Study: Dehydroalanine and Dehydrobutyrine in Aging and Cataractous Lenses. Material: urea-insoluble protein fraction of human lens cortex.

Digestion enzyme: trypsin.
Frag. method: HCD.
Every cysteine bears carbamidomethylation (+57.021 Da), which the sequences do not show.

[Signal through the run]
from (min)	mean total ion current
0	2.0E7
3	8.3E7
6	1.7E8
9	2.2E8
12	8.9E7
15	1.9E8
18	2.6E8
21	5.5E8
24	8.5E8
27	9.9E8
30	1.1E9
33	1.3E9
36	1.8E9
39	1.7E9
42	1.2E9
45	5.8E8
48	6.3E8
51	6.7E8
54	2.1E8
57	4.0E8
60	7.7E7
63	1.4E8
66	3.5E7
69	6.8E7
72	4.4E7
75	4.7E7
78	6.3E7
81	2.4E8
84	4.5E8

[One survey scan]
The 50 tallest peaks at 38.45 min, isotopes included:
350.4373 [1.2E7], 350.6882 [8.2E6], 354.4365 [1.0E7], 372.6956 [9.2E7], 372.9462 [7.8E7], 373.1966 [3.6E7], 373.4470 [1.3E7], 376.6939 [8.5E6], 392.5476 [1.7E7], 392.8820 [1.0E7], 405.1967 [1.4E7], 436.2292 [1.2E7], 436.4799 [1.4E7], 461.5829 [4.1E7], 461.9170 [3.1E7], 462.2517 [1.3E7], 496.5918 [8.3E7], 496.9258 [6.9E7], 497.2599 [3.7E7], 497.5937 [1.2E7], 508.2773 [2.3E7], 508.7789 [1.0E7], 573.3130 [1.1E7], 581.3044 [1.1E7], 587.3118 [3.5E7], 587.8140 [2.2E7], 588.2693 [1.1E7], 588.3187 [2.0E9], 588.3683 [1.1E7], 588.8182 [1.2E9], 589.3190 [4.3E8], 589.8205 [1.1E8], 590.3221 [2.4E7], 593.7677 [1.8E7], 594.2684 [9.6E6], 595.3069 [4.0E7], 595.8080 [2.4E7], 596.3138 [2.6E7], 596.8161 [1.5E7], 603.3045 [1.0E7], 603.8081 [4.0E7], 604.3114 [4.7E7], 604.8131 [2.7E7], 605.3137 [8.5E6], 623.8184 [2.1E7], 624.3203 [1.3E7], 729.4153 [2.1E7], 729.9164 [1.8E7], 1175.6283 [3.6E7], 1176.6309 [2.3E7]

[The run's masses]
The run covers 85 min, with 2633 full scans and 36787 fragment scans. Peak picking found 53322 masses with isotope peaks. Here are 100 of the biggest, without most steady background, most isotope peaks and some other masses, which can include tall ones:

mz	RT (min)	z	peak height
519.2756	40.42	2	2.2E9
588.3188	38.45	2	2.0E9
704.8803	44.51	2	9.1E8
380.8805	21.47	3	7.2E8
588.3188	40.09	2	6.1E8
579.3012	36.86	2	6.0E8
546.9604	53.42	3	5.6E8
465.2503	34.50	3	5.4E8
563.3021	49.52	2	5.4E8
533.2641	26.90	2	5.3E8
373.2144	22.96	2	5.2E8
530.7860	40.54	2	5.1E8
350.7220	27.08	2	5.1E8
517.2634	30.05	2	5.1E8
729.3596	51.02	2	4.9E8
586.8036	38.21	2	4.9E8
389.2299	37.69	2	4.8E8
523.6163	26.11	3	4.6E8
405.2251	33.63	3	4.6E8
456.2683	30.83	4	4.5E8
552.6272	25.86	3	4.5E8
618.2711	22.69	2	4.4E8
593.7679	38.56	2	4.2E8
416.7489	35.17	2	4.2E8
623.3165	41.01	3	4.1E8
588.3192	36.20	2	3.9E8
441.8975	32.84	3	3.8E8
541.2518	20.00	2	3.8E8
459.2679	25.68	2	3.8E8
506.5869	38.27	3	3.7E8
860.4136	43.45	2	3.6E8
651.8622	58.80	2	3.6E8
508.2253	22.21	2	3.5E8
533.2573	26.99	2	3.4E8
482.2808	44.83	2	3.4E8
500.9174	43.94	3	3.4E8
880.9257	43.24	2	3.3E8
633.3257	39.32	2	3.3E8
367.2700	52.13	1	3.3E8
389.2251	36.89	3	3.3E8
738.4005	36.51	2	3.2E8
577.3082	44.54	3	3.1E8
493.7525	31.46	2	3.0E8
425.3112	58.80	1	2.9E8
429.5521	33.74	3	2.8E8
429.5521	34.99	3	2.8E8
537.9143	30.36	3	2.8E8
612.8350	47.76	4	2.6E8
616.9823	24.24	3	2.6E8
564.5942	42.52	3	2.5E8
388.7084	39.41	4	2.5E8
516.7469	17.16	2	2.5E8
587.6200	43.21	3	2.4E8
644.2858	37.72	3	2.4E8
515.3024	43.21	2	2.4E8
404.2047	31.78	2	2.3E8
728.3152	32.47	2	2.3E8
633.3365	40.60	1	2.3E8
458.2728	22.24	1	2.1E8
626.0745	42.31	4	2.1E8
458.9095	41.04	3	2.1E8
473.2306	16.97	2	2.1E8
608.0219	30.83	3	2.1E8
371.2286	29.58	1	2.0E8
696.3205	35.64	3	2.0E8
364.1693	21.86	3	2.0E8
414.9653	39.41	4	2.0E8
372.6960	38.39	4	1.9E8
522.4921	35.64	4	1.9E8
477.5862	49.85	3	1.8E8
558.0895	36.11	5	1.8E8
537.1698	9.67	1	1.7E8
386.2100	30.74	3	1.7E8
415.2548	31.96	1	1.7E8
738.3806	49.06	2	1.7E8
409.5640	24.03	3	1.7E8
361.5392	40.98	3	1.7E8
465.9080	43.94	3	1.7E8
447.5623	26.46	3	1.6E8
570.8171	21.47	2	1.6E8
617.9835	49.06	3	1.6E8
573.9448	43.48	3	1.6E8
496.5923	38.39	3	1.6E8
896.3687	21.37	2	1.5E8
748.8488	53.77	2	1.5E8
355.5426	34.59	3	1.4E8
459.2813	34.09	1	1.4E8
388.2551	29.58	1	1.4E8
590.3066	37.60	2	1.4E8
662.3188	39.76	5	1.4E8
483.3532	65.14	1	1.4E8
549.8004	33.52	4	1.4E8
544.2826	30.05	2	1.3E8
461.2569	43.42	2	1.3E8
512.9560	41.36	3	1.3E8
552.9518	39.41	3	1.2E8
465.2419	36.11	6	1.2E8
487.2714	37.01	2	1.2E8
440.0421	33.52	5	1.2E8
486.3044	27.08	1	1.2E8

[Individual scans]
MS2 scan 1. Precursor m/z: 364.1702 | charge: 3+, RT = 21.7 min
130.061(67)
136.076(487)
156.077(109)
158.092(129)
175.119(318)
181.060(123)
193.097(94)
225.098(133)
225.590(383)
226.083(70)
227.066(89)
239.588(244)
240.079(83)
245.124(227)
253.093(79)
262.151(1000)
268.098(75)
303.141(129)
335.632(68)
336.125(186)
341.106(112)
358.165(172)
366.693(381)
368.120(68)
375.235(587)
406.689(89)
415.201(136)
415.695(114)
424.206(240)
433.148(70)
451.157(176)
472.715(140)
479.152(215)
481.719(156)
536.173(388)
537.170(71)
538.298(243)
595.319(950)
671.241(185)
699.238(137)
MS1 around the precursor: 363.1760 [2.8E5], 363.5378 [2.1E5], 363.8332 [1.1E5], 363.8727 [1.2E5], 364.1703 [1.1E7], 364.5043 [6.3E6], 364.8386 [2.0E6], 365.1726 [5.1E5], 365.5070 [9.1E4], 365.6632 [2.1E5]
Explained peaks: 175.119: y1; 262.151: y2; 375.235: y3; 538.298: y4; 595.319: y5; 366.693: y6^2+; 424.206: y7^2+; 481.719: y8^2+; 158.092: y1-NH3; 245.124: y2-NH3; 415.201: y7-H2O^2+; 415.695: y7-NH3^2+; 472.715: y8-H2O^2+; 226.083: b2-H2O; 227.066: b2-NH3; 341.106: b3-H2O; 479.152: b4-NH3; 239.588: b4-H2O^2+; 240.079: b4-NH3^2+; 536.173: b5-NH3; 268.098: b5-H2O^2+; 699.238: b6-NH3; 358.165: precursor-H2O^3+; 225.098: int DH-CO; 253.093: int DH; 368.120: int DDH; 136.076: immonium Y
Candidate peptides:
- QDDHGYISR (99%)

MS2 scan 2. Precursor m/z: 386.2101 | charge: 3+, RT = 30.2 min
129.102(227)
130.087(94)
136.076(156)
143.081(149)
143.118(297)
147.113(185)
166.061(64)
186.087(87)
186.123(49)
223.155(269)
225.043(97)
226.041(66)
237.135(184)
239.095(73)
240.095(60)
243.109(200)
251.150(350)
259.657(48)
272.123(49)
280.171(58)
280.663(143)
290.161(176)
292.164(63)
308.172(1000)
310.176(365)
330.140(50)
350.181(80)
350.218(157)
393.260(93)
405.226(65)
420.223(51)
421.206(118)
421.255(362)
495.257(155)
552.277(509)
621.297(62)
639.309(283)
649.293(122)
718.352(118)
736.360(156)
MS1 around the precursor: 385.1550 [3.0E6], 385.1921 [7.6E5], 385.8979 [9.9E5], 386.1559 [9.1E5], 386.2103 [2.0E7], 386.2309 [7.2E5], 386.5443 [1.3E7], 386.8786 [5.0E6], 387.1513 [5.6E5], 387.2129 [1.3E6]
Explained peaks: 147.113: y1; 310.176: y2; 495.257: y4; 552.277: y5; 639.309: y6; 736.360: y7; 308.172: b3; 421.255: b4; 259.657: b5^2+; 129.102: y1-H2O; 130.087: y1-NH3; 292.164: y2-H2O; 420.223: y3-H2O; 421.206: y3-NH3; 621.297: y6-H2O; 718.352: y7-H2O; 290.161: b3-H2O; 143.118: a2; 393.260: a4; 186.087: int GQ; 223.155: int HL-CO; 237.135: int VH; 243.109: int GGQ; 251.150: int HL; 330.140: int SGGQ; 350.218: int VHL; 136.076: immonium Y
Candidate peptides:
- AVHLPSGGQYK (99%)

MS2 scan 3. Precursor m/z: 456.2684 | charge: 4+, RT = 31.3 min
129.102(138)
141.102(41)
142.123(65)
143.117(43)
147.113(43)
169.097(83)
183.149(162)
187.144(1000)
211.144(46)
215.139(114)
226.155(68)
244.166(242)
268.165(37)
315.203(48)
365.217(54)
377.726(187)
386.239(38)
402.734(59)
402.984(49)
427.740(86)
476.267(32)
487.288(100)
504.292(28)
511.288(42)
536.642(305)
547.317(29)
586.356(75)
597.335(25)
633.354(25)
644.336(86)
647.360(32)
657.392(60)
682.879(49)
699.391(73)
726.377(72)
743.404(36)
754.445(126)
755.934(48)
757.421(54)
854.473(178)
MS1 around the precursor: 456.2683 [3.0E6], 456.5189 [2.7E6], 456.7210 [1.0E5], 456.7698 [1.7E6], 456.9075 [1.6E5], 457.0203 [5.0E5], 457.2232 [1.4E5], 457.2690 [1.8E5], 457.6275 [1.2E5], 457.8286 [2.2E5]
Explained peaks: 147.113: y1; 244.166: y2; 315.203: y3; 386.239: y4; 487.288: y5; 586.356: y6; 657.392: y7; 754.445: y8; 377.726: y8^2+; 699.391: y13^2+; 755.934: y14^2+; 504.292: y14^3+; 536.642: y15^3+; 402.734: y15^4+; 215.139: b2; 129.102: y1-H2O; 226.155: y2-H2O; 187.144: a2; 141.102: int PA-CO; 169.097: int PA; 183.149: int IP-CO; 211.144: int IP; 268.165: int PAV; 511.288: int PAVTAA; 597.335: int PITRE; 726.377: int PITREE; 402.984: y15^4+ iso1
Candidate peptides:
- TIPITREEKPAVTAAPK (99%)

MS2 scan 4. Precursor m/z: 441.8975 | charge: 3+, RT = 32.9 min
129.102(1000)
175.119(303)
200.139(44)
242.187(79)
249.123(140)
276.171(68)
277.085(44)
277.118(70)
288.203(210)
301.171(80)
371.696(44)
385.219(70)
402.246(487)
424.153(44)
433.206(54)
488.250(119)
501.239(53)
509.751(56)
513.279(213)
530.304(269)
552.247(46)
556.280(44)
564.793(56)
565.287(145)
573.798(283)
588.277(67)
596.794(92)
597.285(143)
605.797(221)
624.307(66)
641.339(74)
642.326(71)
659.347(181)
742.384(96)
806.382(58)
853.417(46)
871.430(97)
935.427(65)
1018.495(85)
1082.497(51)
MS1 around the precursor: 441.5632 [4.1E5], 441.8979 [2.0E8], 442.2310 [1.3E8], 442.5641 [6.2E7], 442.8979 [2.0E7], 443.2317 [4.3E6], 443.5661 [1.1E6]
Explained peaks: 175.119: y1; 288.203: y2; 402.246: y3; 530.304: y4; 659.347: y5; 806.382: y6; 935.427: y7; 1082.497: y8; 605.797: y9^2+; 242.187: b2; 385.219: y3-NH3; 513.279: y4-NH3; 641.339: y5-H2O; 642.326: y5-NH3; 742.384: y6-CH4SO; 871.430: y7-CH4SO; 1018.495: y8-CH4SO; 573.798: y9-CH4SO^2+; 596.794: y9-H2O^2+; 597.285: y9-NH3^2+; 249.123: int FE-CO; 276.171: int KF; 277.085: int EM[Oxidation]; 277.118: int FE; 424.153: int FEM[Oxidation]; 552.247: int KFEM[Oxidation]
Candidate peptides:
- IKFEM[Oxidation]EQNLR (99%)

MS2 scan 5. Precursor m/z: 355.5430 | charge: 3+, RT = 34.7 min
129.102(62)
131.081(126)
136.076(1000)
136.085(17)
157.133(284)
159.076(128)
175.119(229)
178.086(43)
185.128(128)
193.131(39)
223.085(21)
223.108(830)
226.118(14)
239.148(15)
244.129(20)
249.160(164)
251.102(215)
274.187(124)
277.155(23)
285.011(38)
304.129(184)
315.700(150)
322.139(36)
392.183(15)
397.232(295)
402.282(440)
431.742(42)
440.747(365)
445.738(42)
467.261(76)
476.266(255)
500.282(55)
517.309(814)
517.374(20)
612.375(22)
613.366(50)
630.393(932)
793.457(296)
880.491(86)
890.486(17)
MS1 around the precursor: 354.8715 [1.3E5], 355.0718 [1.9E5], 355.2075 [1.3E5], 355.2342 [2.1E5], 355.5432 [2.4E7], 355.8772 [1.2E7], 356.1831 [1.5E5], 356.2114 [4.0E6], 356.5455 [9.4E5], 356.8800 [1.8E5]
Explained peaks: 175.119: y1; 274.187: y2; 402.282: y3; 517.309: y4; 630.393: y5; 315.700: y5^2+; 793.457: y6; 397.232: y6^2+; 880.491: y7; 440.747: y7^2+; 476.266: y8^2+; 185.128: b2; 193.131: y3-NH3^2+; 500.282: y4-NH3; 613.366: y5-NH3; 431.742: y7-H2O^2+; 467.261: y8-H2O^2+; 157.133: a2; 131.081: int AS-CO; 159.076: int AS; 223.108: int SY-CO; 244.129: int DK; 249.160: int YL-CO; 251.102: int SY; 277.155: int YL; 304.129: int ASY-H2O; 322.139: int ASY; 392.183: int YLD; 136.076: immonium Y
Candidate peptides:
- LASYLDKVR (99%)

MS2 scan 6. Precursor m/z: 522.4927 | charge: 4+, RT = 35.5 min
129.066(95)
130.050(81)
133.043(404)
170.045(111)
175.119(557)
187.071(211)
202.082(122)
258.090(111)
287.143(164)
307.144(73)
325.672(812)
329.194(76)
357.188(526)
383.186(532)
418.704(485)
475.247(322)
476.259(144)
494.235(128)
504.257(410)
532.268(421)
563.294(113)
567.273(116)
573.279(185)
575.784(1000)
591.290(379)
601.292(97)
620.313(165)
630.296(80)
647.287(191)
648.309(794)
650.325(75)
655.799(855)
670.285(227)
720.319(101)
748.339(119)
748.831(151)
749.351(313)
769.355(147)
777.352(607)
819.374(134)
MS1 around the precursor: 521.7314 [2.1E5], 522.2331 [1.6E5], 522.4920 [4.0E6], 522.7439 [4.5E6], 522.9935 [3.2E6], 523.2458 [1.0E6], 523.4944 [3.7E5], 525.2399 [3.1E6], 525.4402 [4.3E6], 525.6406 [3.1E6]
Explained peaks: 175.119: y1; 494.235: y4; 325.672: y5^2+; 383.186: y6^2+; 418.704: y7^2+; 475.247: y8^2+; 532.268: y9^2+; 575.784: y10^2+; 655.799: y11^2+; 720.319: y12^2+; 748.831: y13^2+; 357.188: b3; 504.257: b4; 591.290: b5; 648.309: b6; 777.352: b7; 748.339: y6-NH3; 819.374: y7-NH3; 567.273: y10-NH3^2+; 647.287: y11-NH3^2+; 573.279: b5-H2O; 287.143: b5-H2O^2+; 630.296: b6-H2O; 329.194: a3; 476.259: a4; 563.294: a5; 620.313: a6; 187.071: int GE; 202.082: int SN; 133.043: immonium C(cam)
Candidate peptides:
- RAEFSGECSNLADRGFDR (99%)

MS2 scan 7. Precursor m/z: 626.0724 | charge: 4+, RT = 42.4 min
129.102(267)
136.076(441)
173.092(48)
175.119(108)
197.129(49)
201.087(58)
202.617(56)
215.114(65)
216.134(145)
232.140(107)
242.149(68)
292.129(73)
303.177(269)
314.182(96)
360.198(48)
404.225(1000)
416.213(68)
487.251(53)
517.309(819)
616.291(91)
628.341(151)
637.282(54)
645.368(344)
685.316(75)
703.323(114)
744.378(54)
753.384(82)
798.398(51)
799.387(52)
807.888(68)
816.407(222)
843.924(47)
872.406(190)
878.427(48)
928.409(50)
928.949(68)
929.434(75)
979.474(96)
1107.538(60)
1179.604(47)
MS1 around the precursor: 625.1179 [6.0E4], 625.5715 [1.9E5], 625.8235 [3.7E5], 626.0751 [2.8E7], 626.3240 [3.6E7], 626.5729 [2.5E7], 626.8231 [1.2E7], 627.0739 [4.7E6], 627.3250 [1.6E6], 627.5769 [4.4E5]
Explained peaks: 175.119: y1; 232.140: y2; 303.177: y3; 404.225: y4; 202.617: y4^2+; 517.309: y5; 645.368: y6; 1179.604: y10; 216.134: b2; 416.213: b4; 487.251: b5; 616.291: b6; 703.323: b7; 816.407: b8; 979.474: b9; 1107.538: b10; 807.888: b14^2+; 872.406: b15^2+; 928.949: b16^2+; 215.114: y2-NH3; 628.341: y6-NH3; 314.182: y6-H2O^2+; 753.384: y13-NH3^2+; 685.316: b7-H2O; 798.398: b8-H2O; 799.387: b8-NH3; 173.092: int TA; 201.087: int AE; 242.149: int LQ; 292.129: int YQ; 136.076: immonium Y
Candidate peptides:
- SKAEAESLYQSKYEELQITAGR (99%)

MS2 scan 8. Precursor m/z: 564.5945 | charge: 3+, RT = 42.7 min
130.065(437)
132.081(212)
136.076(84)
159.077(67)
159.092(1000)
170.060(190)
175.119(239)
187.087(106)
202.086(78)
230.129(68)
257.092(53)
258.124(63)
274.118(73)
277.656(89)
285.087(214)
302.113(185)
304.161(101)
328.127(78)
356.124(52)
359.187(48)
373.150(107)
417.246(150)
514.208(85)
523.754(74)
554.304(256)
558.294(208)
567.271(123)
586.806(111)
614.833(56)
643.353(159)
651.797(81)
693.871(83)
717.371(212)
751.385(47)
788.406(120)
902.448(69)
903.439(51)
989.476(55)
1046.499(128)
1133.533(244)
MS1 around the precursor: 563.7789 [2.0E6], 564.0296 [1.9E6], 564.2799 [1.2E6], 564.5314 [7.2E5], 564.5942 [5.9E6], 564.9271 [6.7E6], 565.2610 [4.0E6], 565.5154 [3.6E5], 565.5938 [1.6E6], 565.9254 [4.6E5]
Explained peaks: 175.119: y1; 304.161: y2; 417.246: y3; 554.304: y4; 277.656: y4^2+; 717.371: y5; 359.187: y5^2+; 788.406: y6; 902.448: y7; 989.476: y8; 1046.499: y9; 523.754: y9^2+; 1133.533: y10; 567.271: y10^2+; 302.113: b2; 373.150: b3; 651.797: y11-NH3^2+; 274.118: a2; 230.129: int AW-CO; 258.124: int AW; 136.076: immonium Y; 159.092: immonium W
Candidate peptides:
- WDAWSGSNAYHIER (99%)

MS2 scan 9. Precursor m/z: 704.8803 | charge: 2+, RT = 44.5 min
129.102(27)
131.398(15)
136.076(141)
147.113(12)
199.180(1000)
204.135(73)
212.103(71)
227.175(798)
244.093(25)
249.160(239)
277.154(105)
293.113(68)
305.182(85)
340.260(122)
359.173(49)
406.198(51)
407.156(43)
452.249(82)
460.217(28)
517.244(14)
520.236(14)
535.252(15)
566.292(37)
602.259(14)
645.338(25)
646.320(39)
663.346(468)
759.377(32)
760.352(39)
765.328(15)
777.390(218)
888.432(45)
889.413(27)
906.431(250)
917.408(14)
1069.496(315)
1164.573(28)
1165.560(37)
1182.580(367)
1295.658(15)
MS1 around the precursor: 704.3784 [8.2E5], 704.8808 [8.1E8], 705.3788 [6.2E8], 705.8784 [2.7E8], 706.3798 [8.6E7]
Explained peaks: 147.113: y1; 204.135: y2; 305.182: y3; 452.249: y4; 566.292: y5; 663.346: y6; 777.390: y7; 906.431: y8; 1069.496: y9; 535.252: y9^2+; 1182.580: y10; 1295.658: y11; 227.175: b2; 340.260: b3; 129.102: y1-H2O; 645.338: y6-H2O; 646.320: y6-NH3; 759.377: y7-H2O; 889.413: y8-NH3; 1164.573: y10-H2O; 1165.560: y10-NH3; 199.180: a2; 212.103: int NP; 244.093: int EN; 249.160: int LY-CO; 277.154: int LY; 293.113: int YE; 359.173: int PNF; 406.198: int LYE; 407.156: int YEN; 460.217: int PNFT; 517.244: int PNFTG; 520.236: int LYEN; 136.076: immonium Y
Candidate peptides:
- IILYENPNFTGK (99%)

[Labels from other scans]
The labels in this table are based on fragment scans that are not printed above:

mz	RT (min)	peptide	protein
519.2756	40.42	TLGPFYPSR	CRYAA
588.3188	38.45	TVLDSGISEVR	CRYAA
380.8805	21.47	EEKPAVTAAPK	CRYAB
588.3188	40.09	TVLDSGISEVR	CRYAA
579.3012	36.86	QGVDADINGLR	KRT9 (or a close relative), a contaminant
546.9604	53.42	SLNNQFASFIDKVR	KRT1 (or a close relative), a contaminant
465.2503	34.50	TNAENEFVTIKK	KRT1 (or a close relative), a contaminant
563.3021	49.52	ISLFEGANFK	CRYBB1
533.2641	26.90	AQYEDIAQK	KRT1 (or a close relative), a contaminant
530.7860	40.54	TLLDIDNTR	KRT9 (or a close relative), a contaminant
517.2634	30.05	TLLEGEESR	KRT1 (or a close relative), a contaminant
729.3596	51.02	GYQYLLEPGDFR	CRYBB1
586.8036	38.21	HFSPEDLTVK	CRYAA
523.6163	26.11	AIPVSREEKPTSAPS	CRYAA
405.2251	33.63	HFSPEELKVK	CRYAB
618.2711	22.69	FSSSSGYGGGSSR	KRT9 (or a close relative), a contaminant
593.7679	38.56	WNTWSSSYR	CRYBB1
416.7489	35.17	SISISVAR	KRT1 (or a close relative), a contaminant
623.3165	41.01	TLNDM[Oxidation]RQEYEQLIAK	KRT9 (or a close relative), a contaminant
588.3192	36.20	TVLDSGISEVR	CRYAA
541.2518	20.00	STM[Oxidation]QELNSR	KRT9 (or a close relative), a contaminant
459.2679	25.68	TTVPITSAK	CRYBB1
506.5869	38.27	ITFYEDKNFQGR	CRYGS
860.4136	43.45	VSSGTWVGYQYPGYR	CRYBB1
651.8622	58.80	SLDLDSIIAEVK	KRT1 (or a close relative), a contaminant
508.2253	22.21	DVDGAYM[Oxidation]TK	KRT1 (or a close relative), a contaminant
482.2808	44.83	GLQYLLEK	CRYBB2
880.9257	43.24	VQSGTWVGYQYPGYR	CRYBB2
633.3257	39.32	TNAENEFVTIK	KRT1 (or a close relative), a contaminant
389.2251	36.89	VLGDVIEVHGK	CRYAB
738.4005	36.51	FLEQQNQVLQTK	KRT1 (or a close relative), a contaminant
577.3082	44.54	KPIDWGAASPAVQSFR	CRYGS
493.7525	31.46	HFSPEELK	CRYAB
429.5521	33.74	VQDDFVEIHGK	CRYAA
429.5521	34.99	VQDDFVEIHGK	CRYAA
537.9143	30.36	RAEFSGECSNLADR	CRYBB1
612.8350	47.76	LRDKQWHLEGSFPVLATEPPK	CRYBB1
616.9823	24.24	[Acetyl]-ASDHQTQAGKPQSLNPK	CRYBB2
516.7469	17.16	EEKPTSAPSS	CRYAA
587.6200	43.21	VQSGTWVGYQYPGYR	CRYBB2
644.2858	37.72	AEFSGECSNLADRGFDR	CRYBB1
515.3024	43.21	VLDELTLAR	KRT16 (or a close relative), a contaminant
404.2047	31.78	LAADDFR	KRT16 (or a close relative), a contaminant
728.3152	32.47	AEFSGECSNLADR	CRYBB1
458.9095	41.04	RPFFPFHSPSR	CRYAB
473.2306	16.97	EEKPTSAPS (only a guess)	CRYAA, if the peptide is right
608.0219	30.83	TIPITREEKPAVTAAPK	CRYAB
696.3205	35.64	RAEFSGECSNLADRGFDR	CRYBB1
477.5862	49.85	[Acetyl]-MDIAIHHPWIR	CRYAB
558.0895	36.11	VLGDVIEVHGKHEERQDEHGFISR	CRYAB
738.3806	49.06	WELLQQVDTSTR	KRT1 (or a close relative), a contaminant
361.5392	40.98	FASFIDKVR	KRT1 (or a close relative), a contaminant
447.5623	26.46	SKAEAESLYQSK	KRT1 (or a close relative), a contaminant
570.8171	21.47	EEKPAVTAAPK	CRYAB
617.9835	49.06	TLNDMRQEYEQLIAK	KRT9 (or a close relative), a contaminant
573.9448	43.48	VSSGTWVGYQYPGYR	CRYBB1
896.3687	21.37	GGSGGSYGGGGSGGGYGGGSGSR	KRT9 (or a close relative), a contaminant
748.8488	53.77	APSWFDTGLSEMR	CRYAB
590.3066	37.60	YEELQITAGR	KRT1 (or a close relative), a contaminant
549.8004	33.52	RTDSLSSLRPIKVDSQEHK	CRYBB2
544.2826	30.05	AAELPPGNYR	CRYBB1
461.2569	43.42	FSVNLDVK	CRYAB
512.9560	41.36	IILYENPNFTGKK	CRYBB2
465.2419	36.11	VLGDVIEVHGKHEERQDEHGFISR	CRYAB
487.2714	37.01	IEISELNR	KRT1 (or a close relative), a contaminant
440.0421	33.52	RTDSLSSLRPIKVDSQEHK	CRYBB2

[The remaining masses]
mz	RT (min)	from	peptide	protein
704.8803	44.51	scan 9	IILYENPNFTGK	CRYBB2
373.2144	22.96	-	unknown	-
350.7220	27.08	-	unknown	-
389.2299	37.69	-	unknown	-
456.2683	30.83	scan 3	TIPITREEKPAVTAAPK	CRYAB
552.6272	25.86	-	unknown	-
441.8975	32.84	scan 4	IKFEM[Oxidation]EQNLR	KRT9 (or a close relative), a contaminant
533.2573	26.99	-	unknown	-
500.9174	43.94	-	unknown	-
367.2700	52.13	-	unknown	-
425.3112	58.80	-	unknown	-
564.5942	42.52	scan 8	WDAWSGSNAYHIER	CRYBA1
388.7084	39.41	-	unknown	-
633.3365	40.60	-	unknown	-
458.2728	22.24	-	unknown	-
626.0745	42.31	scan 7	SKAEAESLYQSKYEELQITAGR	KRT1 (or a close relative), a contaminant
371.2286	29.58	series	probably a PEG-type polymer or detergent, one of a series with steps of C2H4O	-
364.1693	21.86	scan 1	QDDHGYISR	CRYAA
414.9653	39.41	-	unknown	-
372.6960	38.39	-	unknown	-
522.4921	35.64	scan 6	RAEFSGECSNLADRGFDR	CRYBB1
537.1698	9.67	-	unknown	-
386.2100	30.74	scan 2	AVHLPSGGQYK	CRYGS
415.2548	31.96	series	probably a PEG-type polymer or detergent, one of a series with steps of C2H4O	-
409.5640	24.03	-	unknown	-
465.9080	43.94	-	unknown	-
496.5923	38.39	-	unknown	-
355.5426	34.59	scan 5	LASYLDKVR	KRT16 (or a close relative), a contaminant
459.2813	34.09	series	probably a PEG-type polymer or detergent, one of a series with steps of C2H4O	-
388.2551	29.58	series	probably a PEG-type polymer or detergent, one of a series with steps of C2H4O	-
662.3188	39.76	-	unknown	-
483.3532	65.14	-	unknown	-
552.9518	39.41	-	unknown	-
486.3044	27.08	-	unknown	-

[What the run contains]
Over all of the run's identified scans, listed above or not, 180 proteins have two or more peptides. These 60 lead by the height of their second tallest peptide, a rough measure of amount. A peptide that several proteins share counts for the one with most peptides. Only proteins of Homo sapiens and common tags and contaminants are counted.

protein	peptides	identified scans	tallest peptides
Alpha-crystallin A chain (CRYAA, P02489)	95	726	2.2E9 2.0E9 1.0E9
Keratin, type I cytoskeletal 9 (KRT9, P35527), a common contaminant	109	413	8.0E8 6.0E8 5.1E8
Keratin, type II cytoskeletal 1 (KRT1, P04264), a common contaminant	124	424	6.8E8 5.6E8 5.4E8
Beta-crystallin B1 (CRYBB1, P53674)	103	737	5.4E8 4.9E8 4.2E8
Alpha-crystallin B chain (CRYAB, P02511)	96	720	7.2E8 4.6E8 4.5E8
Beta-crystallin B2 (CRYBB2, P43320)	75	355	9.1E8 3.4E8 3.3E8
Gamma-crystallin S (CRYGS, P22914)	33	188	3.7E8 3.1E8 1.7E8
Beta-crystallin A3 (CRYBA1, P05813)	39	199	2.5E8 2.3E8 2.2E8
Keratin, type I cytoskeletal 16 (KRT16, P08779), a common contaminant	58	136	2.4E8 2.3E8 1.4E8
Keratin, type II cytoskeletal 5 (KRT5, P13647), a common contaminant	59	141	1.3E8 1.1E8 9.2E7
Filensin (BFSP1, Q12934)	62	191	7.6E7 7.6E7 7.5E7
Beta-crystallin A4 (CRYBA4, P53673)	35	109	1.0E8 7.6E7 4.9E7
Keratin, type I cytoskeletal 10 (KRT10, P13645), a common contaminant	39	81	6.5E7 6.0E7 4.4E7
Keratin, type II cytoskeletal 6A (KRT6A, P02538), a common contaminant	41	75	9.1E7 5.3E7 4.8E7
Phakinin (BFSP2, Q13515)	53	129	7.8E7 4.8E7 2.4E7
Keratin, type I cytoskeletal 14 (KRT14, P02533), a common contaminant	30	96	5.2E7 4.3E7 4.3E7
Gamma-crystallin D (CRYGD, P07320)	17	44	6.2E7 3.9E7 1.9E7
Actin, cytoplasmic 2 (ACTG1, P63261) (or a close relative)	35	71	4.0E7 2.8E7 1.1E7
Gamma-crystallin C (CRYGC, P07315)	18	49	2.7E7 2.6E7 1.7E7
Glyceraldehyde-3-phosphate dehydrogenase (GAPDH, P04406)	33	78	3.6E7 2.1E7 1.1E7
Aldehyde dehydrogenase 1A1 (ALDH1A1, P00352)	31	74	3.7E7 2.1E7 1.8E7
Keratin, type I cytoskeletal 17 (KRT17, Q04695), a common contaminant	32	51	2.3E7 2.0E7 1.4E7
Glutathione synthetase (GSS, P48637)	29	43	3.0E7 2.0E7 6.9E6
Keratin, type II cytoskeletal 2 epidermal (KRT2, P35908), a common contaminant	38	68	2.1E7 1.9E7 1.8E7
Hornerin (HRNR, Q86YZ3), a common contaminant	44	117	3.4E7 1.8E7 1.3E7
Heat shock protein beta-1 (HSPB1, P04792)	15	38	1.7E7 1.4E7 9.3E6
Desmoglein-1 (DSG1, Q02413), a common contaminant	30	59	1.4E7 1.2E7 1.1E7
Desmoplakin (DSP, P15924)	144	181	1.2E7 1.1E7 1.0E7
Parkinson disease protein 7 (PARK7, Q99497)	11	14	1.4E7 1.1E7 3.6E6
Junction plakoglobin (JUP, P14923)	32	51	1.6E7 8.9E6 8.1E6
Keratin, type II cytoskeletal 6B (KRT6B, P04259), a common contaminant	7	9	1.8E7 8.6E6 4.2E6
Phosphoglycerate kinase 1 (PGK1, P00558)	18	29	1.1E7 8.3E6 7.9E6
Fructose-bisphosphate aldolase A (ALDOA, P04075)	13	20	1.9E7 7.5E6 2.6E6
Gamma-crystallin B (CRYGB, P07316)	5	11	9.5E6 7.5E6 6.5E6
Lengsin (LGSN, Q5TDP6)	11	15	9.6E6 7.3E6 5.4E6
Alpha-enolase (ENO1, P06733)	18	25	7.8E6 6.5E6 5.4E6
Carbonyl reductase [NADPH] 1 (CBR1, P16152)	21	34	8.6E6 6.3E6 5.8E6
Peroxiredoxin-6 (PRDX6, P30041)	11	14	1.5E7 6.1E6 4.7E6
Lactase-like protein (LCTL, Q6UWM7)	9	23	2.1E7 5.8E6 4.4E6
Desmocollin-1 (DSC1, Q08554), a common contaminant	11	20	2.0E7 5.5E6 3.2E6
Albumin (ALB, P02768)	12	14	8.6E6 5.4E6 3.5E6
Vimentin (VIM, P08670)	35	47	7.0E6 5.3E6 5.1E6
Beta-crystallin B3 (CRYBB3, P26998)	14	24	7.0E6 5.3E6 3.7E6
Cystatin-A (CSTA, P01040)	14	18	9.2E6 5.3E6 2.6E6
Peroxiredoxin-2 (PRDX2, P32119)	7	11	8.2E6 5.1E6 2.1E6
Rab GDP dissociation inhibitor alpha (GDI1, P31150)	7	9	5.7E6 5.1E6 3.5E6
Limbic system-associated membrane protein (LSAMP, Q13449)	10	13	4.9E6 4.8E6 1.6E6
Brain acid soluble protein 1 (BASP1, P80723)	16	43	9.4E6 4.7E6 3.4E6
Galectin-7 (LGALS7, P47929)	9	11	7.8E6 4.7E6 3.9E6
Keratin, type II cytoskeletal 78 (KRT78, Q8N1N4), a common contaminant	16	24	2.2E7 4.5E6 4.2E6
Fatty acid-binding protein 5 (FABP5, Q01469)	15	23	3.2E7 4.2E6 1.9E6
Ubiquitin carboxyl-terminal hydrolase isozyme L1 (UCHL1, P09936)	4	6	8.3E6 3.5E6 2.1E6
Keratin, type II cytoskeletal 1b (KRT77, Q7Z794), a common contaminant	2	2	6.3E6 3.5E6
14-3-3 protein gamma (YWHAG, P61981)	7	7	5.3E6 3.4E6 2.1E6
Trypsin (P00761, Sus scrofa), a common contaminant	2	7	2.4E7 3.3E6
Immunoglobulin gamma-1 heavy chain (P0DOX5)	7	8	4.0E6 3.2E6 1.9E6
Pyruvate kinase PKM (PKM, P14618)	18	22	1.1E7 2.9E6 2.0E6
L-lactate dehydrogenase A chain (LDHA, P00338)	5	6	3.8E6 2.9E6 1.6E6
Pterin-4-alpha-carbinolamine dehydratase (PCBD1, P61457)	4	4	3.1E6 2.9E6 1.6E6
Serpin B6 (SERPINB6, P35237)	8	11	3.1E6 2.7E6 1.8E6